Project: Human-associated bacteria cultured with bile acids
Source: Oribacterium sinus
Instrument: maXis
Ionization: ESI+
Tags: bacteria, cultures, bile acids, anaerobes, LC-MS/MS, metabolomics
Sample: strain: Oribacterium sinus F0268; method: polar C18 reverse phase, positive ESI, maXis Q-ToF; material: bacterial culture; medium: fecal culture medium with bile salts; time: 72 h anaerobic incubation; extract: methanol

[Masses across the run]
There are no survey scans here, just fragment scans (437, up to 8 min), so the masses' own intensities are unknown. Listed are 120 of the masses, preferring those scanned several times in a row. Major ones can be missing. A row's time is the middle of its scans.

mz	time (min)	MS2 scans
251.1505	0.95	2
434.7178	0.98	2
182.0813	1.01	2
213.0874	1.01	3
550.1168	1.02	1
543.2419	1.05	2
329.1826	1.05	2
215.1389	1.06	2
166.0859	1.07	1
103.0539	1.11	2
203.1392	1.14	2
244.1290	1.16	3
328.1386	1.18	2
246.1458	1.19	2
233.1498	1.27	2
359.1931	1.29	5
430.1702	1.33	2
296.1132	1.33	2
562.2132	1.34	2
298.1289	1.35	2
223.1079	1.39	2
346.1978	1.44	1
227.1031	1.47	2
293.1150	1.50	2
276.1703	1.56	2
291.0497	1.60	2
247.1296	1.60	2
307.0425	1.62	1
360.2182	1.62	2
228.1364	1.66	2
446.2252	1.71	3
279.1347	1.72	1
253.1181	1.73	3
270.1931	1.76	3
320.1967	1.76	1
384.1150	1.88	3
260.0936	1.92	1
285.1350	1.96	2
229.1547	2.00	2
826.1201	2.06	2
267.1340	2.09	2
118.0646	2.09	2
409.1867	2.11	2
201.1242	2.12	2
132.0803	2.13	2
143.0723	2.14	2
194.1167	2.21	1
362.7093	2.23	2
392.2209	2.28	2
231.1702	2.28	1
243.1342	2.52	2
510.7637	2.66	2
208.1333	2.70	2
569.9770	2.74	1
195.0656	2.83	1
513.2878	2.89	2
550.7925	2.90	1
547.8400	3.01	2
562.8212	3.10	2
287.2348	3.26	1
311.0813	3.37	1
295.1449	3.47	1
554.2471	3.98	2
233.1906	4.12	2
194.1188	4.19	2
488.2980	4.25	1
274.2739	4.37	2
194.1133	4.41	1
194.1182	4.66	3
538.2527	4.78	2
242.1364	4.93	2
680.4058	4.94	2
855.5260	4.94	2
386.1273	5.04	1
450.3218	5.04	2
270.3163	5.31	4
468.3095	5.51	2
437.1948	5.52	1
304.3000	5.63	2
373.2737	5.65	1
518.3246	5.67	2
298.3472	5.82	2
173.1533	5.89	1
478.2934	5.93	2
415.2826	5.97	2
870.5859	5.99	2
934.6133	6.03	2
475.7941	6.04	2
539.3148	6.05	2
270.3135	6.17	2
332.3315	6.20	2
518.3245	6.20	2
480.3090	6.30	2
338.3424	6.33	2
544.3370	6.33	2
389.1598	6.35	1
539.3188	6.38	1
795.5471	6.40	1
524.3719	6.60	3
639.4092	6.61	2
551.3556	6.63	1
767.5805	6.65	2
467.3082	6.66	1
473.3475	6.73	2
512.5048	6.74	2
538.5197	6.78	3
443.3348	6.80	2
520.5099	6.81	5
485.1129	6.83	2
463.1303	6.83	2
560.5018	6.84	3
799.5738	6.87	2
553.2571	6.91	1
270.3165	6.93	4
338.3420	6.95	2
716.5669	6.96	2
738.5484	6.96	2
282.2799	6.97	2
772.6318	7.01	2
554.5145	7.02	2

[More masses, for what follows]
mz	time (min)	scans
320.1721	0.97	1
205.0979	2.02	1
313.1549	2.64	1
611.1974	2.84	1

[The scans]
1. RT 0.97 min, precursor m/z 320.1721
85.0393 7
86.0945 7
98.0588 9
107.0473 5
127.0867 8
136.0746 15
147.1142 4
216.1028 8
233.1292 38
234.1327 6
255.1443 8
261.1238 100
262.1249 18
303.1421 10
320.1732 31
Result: [M+H]+ of C15H21N5O3; a weak lead is N=C(N)NCCCC1NC(=O)C(Cc2ccc(O)cc2)NC1=O or something close to it.
Peaks:
  85.0393: C3H5N2O+
  127.0867: C6H11N2O+
  136.0746: C8H10NO+
  255.1443: C11H19N4O3+
  261.1238: C14H17N2O3+
  320.1732: C15H22N5O3+ (precursor)

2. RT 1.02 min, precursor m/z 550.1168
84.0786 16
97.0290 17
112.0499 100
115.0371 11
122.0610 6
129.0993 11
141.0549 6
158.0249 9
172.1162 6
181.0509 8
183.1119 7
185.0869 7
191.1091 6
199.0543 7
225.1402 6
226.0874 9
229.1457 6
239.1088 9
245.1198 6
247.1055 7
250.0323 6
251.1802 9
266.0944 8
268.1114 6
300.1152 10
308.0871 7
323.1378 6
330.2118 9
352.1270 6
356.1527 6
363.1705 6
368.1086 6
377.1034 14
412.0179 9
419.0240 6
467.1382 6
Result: [M+H]+ of C18H24N5O13P; a weak lead is Nc1ccn(C2OC(COP(=O)(O)OC3C(O)C(CO)OC3n3ccc(=O)[nH]c3=O)C(O)C2O)c(=O)n1 or something close to it. Likely class: Pyrimidine nucleotides. This scan alone may not settle the call.
Peaks:
  97.0290: C5H5O2+
  112.0499: C4H6N3O+
  141.0549: C7H9O3+
  183.1119: C9H15N2O2+
  266.0944: C13H17NO3P+
  300.1152: C7H18N5O8+
  308.0871: C13H14N3O6+

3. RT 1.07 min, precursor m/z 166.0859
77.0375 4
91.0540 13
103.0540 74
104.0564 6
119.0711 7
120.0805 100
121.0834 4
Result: Likely Phenylalanine, NC(Cc1ccccc1)C(=O)O or a close isomer (C9H11NO2, [M+H]+). Likely class: Carboxylic acids and derivatives.
Ranked candidates for C9H11NO2 [M+H]+:
  Phenylalanine, NC(Cc1ccccc1)C(=O)O: 46%
  other: 54%
Peaks:
  77.0375: C6H5+
  91.0540: C7H7+
  103.0540: C8H7+
  120.0805: C8H10N+

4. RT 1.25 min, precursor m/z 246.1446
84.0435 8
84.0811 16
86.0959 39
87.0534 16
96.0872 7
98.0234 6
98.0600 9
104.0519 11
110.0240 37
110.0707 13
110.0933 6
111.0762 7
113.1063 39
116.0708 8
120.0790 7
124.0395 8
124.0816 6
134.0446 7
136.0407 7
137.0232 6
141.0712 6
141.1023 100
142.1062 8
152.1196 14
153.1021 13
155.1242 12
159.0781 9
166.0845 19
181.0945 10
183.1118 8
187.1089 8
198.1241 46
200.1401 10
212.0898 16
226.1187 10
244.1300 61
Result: [M+H]+ of C10H19N3O4; a weak lead is Asn-Leu, CC(C)CC(NC(=O)C(N)CC(N)=O)C(=O)O or something close to it. Likely class: Carboxylic acids and derivatives.
Ranked candidates for C10H19N3O4 [M+H]+:
  Asn-Leu, CC(C)CC(NC(=O)C(N)CC(N)=O)C(=O)O: 41%
  Asparaginyl-Isoleucine, CCC(C)C(NC(=O)C(N)CC(N)=O)C(=O)O: 3%
  other: 56%
Peaks:
  84.0435: C4H6NO+
  84.0811: C5H10N+
  86.0959: C5H12N+
  98.0234: C4H4NO2+
  98.0600: C5H8NO+
  110.0240: C5H4NO2+
  110.0707: C5H8N3+
  113.1063: C6H13N2+
  116.0708: C5H10NO2+
  124.0395: C6H6NO2+
  134.0446: C4H8NO4+
  141.1023: C7H13N2O+
  153.1021: C8H13N2O+
  183.1118: C9H15N2O2+
  198.1241: C9H16N3O2+

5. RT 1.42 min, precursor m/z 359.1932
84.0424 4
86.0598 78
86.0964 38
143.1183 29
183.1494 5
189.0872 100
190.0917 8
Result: C15H27N4O6+; most likely C15H26N4O6 as [M+H]+. No structure assigned. Likely class: Carboxylic acids and derivatives.
Ranked candidates for C15H26N4O6 [M+H]+:
  CC(C)CC(NC(=O)CN)C(=O)N1CC(O)CC1C(=O)NCC(=O)O (in silico): 10%
  CCC(C)C(NC(=O)CN)C(=O)N1CC(O)CC1C(=O)NCC(=O)O (in silico): 4%
  other: 86%
Peaks:
  86.0598: C4H8NO+
  86.0964: C5H12N+
  143.1183: C7H15N2O+
  183.1494: C10H19N2O+
  189.0872: C7H13N2O4+

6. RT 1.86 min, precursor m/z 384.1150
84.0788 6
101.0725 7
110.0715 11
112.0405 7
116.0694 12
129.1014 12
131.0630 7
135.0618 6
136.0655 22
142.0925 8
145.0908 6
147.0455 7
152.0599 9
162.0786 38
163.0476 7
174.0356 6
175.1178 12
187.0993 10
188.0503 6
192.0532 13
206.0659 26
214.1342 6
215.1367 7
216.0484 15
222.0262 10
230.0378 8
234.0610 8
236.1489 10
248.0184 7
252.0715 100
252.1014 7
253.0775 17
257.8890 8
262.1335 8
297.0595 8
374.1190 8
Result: Best structure, with high confidence: S-N6-succinyladenosine, O=C(O)CC(Nc1ncnc2c1ncn2C1OC(CO)C(O)C1O)C(=O)O (C14H17N5O8, [M+H]+). Likely class: Purine nucleosides.
Ranked candidates for C14H17N5O8 [M+H]+:
  S-N6-succinyladenosine, O=C(O)CC(Nc1ncnc2c1ncn2C1OC(CO)C(O)C1O)C(=O)O: 94%
  other: 6%
Peaks:
  110.0715: C5H8N3+
  129.1014: C6H13N2O+
  162.0786: C9H10N2O+•
  192.0532: C9H8N2O3+•
  214.1342: C13H16N3+
  216.0484: C6H8N4O5+•
  222.0262: C7H4N5O4+
  248.0184: C11H6NO6+

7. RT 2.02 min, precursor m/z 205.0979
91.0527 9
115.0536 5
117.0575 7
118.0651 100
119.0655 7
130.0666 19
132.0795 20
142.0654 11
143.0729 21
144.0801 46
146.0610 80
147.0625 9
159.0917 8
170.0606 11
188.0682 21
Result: Level 2: Tryptophan | C11H12N2O2 | [M+H]+ | NC(Cc1c[nH]c2ccccc12)C(=O)O. Compound class: Organoheterocyclic compounds > Indoles and derivatives.
Peaks:
  115.0536: C9H7+
  118.0651: C8H8N+
  132.0795: C9H10N+
  142.0654: C10H8N+
  143.0729: C10H9N+•
  144.0801: C10H10N+
  159.0917: C10H11N2+ tryptophan immonium
  170.0606: C11H8NO+

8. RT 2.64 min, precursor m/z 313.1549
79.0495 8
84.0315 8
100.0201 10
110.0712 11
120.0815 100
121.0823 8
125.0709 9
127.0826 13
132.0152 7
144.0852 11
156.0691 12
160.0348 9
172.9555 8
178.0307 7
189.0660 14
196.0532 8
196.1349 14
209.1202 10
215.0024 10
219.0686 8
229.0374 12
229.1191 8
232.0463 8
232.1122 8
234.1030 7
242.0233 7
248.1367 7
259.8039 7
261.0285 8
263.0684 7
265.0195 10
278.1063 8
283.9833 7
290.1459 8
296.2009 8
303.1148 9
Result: [M+H]+ of C18H20N2O3; a weak lead is Phe-Phe, NC(Cc1ccccc1)C(=O)NC(Cc1ccccc1)C(=O)O or something close to it.
Peaks:
  120.0815: C8H10N+
  125.0709: C6H9N2O+
  189.0660: C10H9N2O2+
  232.1122: C17H14N+

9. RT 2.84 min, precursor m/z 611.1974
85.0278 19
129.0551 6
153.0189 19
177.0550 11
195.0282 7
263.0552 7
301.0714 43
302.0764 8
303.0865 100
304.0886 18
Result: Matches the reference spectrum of Hesperidin. Formula C28H34O15, ion [M+H]+, structure OC1C(O)C(COC2OC(C)C(O)C(O)C2O)OC(Oc2cc(O)c3c(c2)OC(c2ccc(OC)c(O)c2)CC3=O)C1O. The isomer Neohesperidin (COc1ccc(C2CC(=O)c3c(O)cc(OC4OC(CO)C(O)C(O)C4OC4OC(C)C(O)C(O)C4O)cc3O2)cc1O) fits about as well.
Peaks:
  85.0278: C4H5O2+
  129.0551: C6H9O3+
  153.0189: C7H5O4+
  177.0550: C10H9O3+
  195.0282: C9H7O5+
  263.0552: C13H11O6+
  303.0865: C16H15O6+

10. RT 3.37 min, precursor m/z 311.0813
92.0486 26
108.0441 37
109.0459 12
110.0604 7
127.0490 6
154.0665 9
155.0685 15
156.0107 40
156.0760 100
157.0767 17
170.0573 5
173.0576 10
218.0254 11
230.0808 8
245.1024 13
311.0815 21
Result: C12H14N4O4S, [M+H]+: Sulfadimethoxine or an isomer (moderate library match). COc1cc(NS(=O)(=O)c2ccc(N)cc2)nc(OC)n1 Alternative with the same formula: Sulfadoxine (COc1ncnc(NS(=O)(=O)c2ccc(N)cc2)c1OC). Compound class: Benzenoids > Benzene and substituted derivatives.
Peaks:
  92.0486: C6H6N+
  108.0441: C6H6NO+
  110.0604: C6H8NO+
  127.0490: C5H7N2O2+
  155.0685: C6H9N3O2+•
  156.0107: C6H6NO2S+
  156.0760: C6H10N3O2+
  218.0254: C9H6N4OS+•
  245.1024: C12H13N4O2+
  311.0815: C12H15N4O4S+ (precursor)

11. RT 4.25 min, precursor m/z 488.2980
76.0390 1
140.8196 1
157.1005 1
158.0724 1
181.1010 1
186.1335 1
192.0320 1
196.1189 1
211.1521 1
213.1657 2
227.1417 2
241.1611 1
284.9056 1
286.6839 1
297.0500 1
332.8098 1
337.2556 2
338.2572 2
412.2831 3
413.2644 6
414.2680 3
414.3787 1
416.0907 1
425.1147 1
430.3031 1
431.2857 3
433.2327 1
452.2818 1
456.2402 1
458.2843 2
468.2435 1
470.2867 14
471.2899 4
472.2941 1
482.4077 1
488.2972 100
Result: Likely glycocholic acid, CC(CCC(=O)NCC(=O)O)C1CCC2C3C(O)CC4CC(O)CCC4(C)C3CC(O)C12C or a close isomer (C26H43NO6, [M+Na]+). Likely class: Steroids and steroid derivatives.
Peaks:
  76.0390: C2H6NO2+
  157.1005: C12H13+
  181.1010: C14H13+
  227.1417: C16H19O+
  338.2572: C22H35NaO+•
  412.2831: C26H38NO3+
  413.2644: C24H38NaO4+
  470.2867: C26H41NNaO5+
  488.2972: C26H43NNaO6+ (precursor)

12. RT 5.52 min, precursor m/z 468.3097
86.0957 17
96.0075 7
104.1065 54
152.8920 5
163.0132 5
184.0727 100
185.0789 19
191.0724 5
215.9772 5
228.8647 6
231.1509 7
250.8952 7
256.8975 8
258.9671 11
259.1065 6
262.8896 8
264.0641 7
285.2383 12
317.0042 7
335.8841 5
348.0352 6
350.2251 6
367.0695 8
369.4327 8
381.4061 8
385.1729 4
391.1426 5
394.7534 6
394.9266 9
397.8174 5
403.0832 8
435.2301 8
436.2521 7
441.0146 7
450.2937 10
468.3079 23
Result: Fragments are those of a lysophosphatidylcholine. Mass fits LPC 14:0, C22H46NO7P, as [M+H]+.
Peaks:
  86.0957: C5H12N+
  96.0075: C4H2NO2+
  104.1065: C5H14NO+
  184.0727: C5H15NO4P+
  468.3079: C22H47NO7P+ (precursor)

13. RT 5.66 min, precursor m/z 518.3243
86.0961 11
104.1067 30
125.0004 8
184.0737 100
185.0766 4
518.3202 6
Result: LPC 18:3, C26H48NO7P, [M+H]+; lysophosphatidylcholine by its class-specific fragments.
Peaks:
  86.0961: C5H12N+
  104.1067: C5H14NO+
  125.0004: C2H6O4P+
  184.0737: C5H15NO4P+
  518.3202: C26H49NO7P+ (precursor)

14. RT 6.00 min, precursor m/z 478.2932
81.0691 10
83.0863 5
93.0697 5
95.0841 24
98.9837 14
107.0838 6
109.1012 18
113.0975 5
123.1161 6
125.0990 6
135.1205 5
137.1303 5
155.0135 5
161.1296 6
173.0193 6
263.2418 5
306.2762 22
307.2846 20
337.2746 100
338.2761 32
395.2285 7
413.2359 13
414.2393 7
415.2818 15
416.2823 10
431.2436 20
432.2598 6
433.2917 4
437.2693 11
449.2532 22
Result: lysophosphatidylethanolamine; LPE 18:2; C23H44NO7P; [M+H]+.
Peaks:
  81.0691: C6H9+
  83.0863: C6H11+
  93.0697: C7H9+
  98.9837: H4O4P+
  109.1012: C8H13+
  123.1161: C9H15+
  414.2393: C21H37NO5P+
  431.2436: C21H38NO6P+•

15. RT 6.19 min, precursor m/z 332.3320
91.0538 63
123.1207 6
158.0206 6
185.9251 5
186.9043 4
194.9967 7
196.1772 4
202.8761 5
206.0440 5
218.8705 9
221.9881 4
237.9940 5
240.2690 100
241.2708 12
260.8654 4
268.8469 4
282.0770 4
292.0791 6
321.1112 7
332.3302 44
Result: Likely Benzyl-dimethyl-tetradecylammonium, CCCCCCCCCCCCCC[N+](C)(C)Cc1ccccc1 or a close isomer (C23H42N, [M]+). This scan alone may not settle the call.
Ranked candidates for C23H42N [M]+:
  Benzyl-dimethyl-tetradecylammonium, CCCCCCCCCCCCCC[N+](C)(C)Cc1ccccc1: 35%
  benzyl-dodecyl-methyl-propylazanium, CCCCCCCCCCCC[N+](C)(CCC)Cc1ccccc1: 3%
  other: 62%
Peaks:
  91.0538: C7H7+
  240.2690: C16H34N+
  332.3302: C23H42N+ (precursor)

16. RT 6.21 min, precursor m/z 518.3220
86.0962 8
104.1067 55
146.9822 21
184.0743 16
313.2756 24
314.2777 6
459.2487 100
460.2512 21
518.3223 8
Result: [M+Na]+ of LPC 16:0, C24H50NO7P.
Peaks:
  86.0962: C5H12N+
  104.1067: C5H14NO+
  146.9822: C2H5NaO4P+
  313.2756: C22H35N+•
  459.2487: C21H41NaO7P+
  518.3223: C24H50NNaO7P+ (precursor)

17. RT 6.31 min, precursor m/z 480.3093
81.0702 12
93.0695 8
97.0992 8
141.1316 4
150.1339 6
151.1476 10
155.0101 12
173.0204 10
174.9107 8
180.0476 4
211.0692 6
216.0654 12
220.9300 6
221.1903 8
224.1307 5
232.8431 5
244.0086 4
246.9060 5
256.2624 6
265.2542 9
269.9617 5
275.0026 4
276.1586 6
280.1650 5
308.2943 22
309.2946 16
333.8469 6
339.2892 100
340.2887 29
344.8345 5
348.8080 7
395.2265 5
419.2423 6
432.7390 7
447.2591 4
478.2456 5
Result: Fragments are those of a lysophosphatidylethanolamine. Mass fits LPE 18:1, C23H46NO7P, as [M+H]+. Double-bond position and branching are not determined.
Peaks:
  81.0702: C6H9+
  93.0695: C7H9+
  151.1476: C11H19+
  155.0101: C3H8O5P+
  173.0204: C3H10O6P+
  221.1903: C15H25O+
  256.2624: C16H34NO+
  308.2943: C20H38NO+
  339.2892: C21H39O3+

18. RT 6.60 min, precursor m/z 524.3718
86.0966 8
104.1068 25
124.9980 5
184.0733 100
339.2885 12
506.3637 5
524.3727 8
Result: Fragments are those of a lysophosphatidylcholine. Mass fits LPC 18:0, C26H54NO7P, as [M+H]+.
Peaks:
  86.0966: C5H12N+
  104.1068: C5H14NO+
  184.0733: C5H15NO4P+
  339.2885: C21H39O3+
  524.3727: C26H55NO7P+ (precursor)

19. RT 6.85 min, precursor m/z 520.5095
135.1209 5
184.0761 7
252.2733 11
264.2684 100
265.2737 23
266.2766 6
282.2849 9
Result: Level 3: Cer 18:1;O2/16:0 | C34H67NO3 | [M+H-H2O]+.
Peaks:
  264.2684: C18H34N+

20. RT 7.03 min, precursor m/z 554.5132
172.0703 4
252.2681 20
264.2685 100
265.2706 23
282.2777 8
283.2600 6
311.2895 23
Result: Probably Cer 34:1;O3, C34H67NO4, as [M+H]+. This scan alone may not settle the call.
Peaks:
  252.2681: C17H34N+
  264.2685: C18H34N+
  282.2777: C18H36NO+

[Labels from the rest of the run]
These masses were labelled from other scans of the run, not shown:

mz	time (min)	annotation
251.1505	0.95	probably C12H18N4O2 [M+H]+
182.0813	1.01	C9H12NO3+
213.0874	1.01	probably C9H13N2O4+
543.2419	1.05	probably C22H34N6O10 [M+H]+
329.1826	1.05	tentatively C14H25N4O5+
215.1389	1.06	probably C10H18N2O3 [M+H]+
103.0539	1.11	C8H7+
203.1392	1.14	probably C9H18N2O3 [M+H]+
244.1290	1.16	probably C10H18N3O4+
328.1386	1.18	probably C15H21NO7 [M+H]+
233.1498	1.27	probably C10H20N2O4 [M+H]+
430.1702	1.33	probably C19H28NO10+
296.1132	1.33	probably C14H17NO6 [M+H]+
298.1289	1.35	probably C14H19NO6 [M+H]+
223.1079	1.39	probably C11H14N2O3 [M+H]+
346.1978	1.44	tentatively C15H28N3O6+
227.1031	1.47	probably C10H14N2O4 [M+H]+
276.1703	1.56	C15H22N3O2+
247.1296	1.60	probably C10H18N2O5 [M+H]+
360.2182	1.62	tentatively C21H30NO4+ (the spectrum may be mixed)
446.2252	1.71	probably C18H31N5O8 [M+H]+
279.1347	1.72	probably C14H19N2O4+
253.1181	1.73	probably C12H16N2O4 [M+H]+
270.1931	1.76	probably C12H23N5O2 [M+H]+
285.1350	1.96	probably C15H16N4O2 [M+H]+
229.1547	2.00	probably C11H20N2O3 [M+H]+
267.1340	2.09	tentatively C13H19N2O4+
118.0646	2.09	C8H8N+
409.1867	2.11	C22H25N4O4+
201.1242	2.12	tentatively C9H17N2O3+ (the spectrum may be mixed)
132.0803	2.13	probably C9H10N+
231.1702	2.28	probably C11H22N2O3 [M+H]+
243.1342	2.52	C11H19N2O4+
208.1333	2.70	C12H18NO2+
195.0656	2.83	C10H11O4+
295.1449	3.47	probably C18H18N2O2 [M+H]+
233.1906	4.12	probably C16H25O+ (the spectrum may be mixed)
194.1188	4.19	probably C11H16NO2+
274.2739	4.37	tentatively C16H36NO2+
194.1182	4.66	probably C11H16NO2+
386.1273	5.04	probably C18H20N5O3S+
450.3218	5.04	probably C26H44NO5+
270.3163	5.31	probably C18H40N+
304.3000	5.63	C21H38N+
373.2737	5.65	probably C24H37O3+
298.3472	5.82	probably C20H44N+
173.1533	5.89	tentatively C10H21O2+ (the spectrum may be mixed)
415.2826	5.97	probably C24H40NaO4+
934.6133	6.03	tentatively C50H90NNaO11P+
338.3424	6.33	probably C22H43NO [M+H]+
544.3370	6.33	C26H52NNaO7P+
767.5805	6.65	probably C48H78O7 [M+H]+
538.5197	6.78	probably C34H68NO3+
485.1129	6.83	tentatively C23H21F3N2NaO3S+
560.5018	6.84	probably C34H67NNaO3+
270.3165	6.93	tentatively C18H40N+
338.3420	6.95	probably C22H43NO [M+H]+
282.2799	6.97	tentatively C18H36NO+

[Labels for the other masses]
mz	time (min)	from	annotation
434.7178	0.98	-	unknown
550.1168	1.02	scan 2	tentatively Nc1ccn(C2OC(COP(=O)(O)OC3C(O)C(CO)OC3n3ccc(=O)[nH]c3=O)C(O)C2O)c(=O)n1 or an isomer, C18H24N5O13P [M+H]+
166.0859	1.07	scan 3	likely Phenylalanine or an isomer, C9H11NO2 [M+H]+
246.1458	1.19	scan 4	tentatively Asn-Leu or an isomer, C10H19N3O4 [M+H]+
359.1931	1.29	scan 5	probably C15H26N4O6 [M+H]+
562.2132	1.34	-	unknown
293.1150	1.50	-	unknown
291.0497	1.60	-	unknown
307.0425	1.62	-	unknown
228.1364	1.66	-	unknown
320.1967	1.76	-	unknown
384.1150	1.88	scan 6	S-N6-succinyladenosine, C14H17N5O8 [M+H]+
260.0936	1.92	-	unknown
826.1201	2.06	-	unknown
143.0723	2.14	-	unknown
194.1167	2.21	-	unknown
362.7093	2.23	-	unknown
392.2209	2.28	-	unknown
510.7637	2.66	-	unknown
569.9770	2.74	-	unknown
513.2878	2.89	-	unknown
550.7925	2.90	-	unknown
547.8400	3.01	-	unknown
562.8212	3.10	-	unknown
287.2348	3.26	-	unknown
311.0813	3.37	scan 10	tentatively Sulfadimethoxine or an isomer, C12H14N4O4S [M+H]+, often an added standard
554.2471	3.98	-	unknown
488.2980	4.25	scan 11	likely glycocholic acid or an isomer, C26H43NO6 [M+Na]+
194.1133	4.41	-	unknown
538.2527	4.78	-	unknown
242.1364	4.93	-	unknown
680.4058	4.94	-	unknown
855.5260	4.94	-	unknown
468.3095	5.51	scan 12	LPC 14:0, C22H46NO7P [M+H]+
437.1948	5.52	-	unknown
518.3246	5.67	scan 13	LPC 18:3, C26H48NO7P [M+H]+
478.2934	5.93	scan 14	LPE 18:2, C23H44NO7P [M+H]+
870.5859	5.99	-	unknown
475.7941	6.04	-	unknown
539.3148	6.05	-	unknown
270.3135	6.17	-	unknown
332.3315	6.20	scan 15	likely Benzyl-dimethyl-tetradecylammonium or an isomer, C23H42N [M]+, usually a lab contaminant
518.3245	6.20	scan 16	LPC 16:0, C24H50NO7P [M+Na]+
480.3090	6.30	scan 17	LPE 18:1, C23H46NO7P [M+H]+
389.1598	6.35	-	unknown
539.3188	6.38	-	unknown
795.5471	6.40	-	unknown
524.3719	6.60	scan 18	LPC 18:0, C26H54NO7P [M+H]+
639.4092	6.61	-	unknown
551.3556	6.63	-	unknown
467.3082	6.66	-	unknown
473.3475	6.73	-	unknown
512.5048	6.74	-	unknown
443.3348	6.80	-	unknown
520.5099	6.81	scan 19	Cer 18:1;O2/16:0, C34H67NO3 [M+H-H2O]+
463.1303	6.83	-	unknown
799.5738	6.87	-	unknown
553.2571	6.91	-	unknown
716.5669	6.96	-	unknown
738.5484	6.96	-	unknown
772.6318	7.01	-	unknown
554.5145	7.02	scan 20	likely Cer 34:1;O3, C34H67NO4 [M+H]+
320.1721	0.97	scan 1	tentatively N=C(N)NCCCC1NC(=O)C(Cc2ccc(O)cc2)NC1=O or an isomer, C15H21N5O3 [M+H]+
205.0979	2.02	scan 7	putatively Tryptophan, C11H12N2O2 [M+H]+
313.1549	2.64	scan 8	tentatively Phe-Phe or an isomer, C18H20N2O3 [M+H]+
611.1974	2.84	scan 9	putatively Hesperidin or an isomer, C28H34O15 [M+H]+

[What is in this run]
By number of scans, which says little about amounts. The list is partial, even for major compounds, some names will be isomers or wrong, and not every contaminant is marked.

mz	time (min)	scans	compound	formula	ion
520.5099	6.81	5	Cer 18:1;O2/16:0	C34H67NO3	[M+H-H2O]+
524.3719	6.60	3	LPC 18:0	C26H54NO7P	[M+H]+
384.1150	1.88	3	S-N6-succinyladenosine	C14H17N5O8	[M+H]+
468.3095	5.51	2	LPC 14:0	C22H46NO7P	[M+H]+
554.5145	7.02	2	likely Cer 34:1;O3	C34H67NO4	[M+H]+
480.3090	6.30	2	LPE 18:1	C23H46NO7P	[M+H]+
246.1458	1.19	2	tentatively Asn-Leu or an isomer	C10H19N3O4	[M+H]+
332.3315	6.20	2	likely Benzyl-dimethyl-tetradecylammonium or an isomer, usually a lab contaminant	C23H42N	[M]+
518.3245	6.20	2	LPC 16:0	C24H50NO7P	[M+Na]+
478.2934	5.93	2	LPE 18:2	C23H44NO7P	[M+H]+
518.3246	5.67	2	LPC 18:3	C26H48NO7P	[M+H]+
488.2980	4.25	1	likely glycocholic acid or an isomer	C26H43NO6	[M+Na]+
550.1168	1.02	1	tentatively Nc1ccn(C2OC(COP(=O)(O)OC3C(O)C(CO)OC3n3ccc(=O)[nH]c3=O)C(O)C2O)c(=O)n1 or an isomer	C18H24N5O13P	[M+H]+
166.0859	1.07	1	likely Phenylalanine or an isomer	C9H11NO2	[M+H]+
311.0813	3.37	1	tentatively Sulfadimethoxine or an isomer, often an added standard	C12H14N4O4S	[M+H]+
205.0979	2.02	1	putatively Tryptophan	C11H12N2O2	[M+H]+
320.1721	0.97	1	tentatively N=C(N)NCCCC1NC(=O)C(Cc2ccc(O)cc2)NC1=O or an isomer	C15H21N5O3	[M+H]+
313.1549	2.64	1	tentatively Phe-Phe or an isomer	C18H20N2O3	[M+H]+
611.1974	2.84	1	putatively Hesperidin or an isomer	C28H34O15	[M+H]+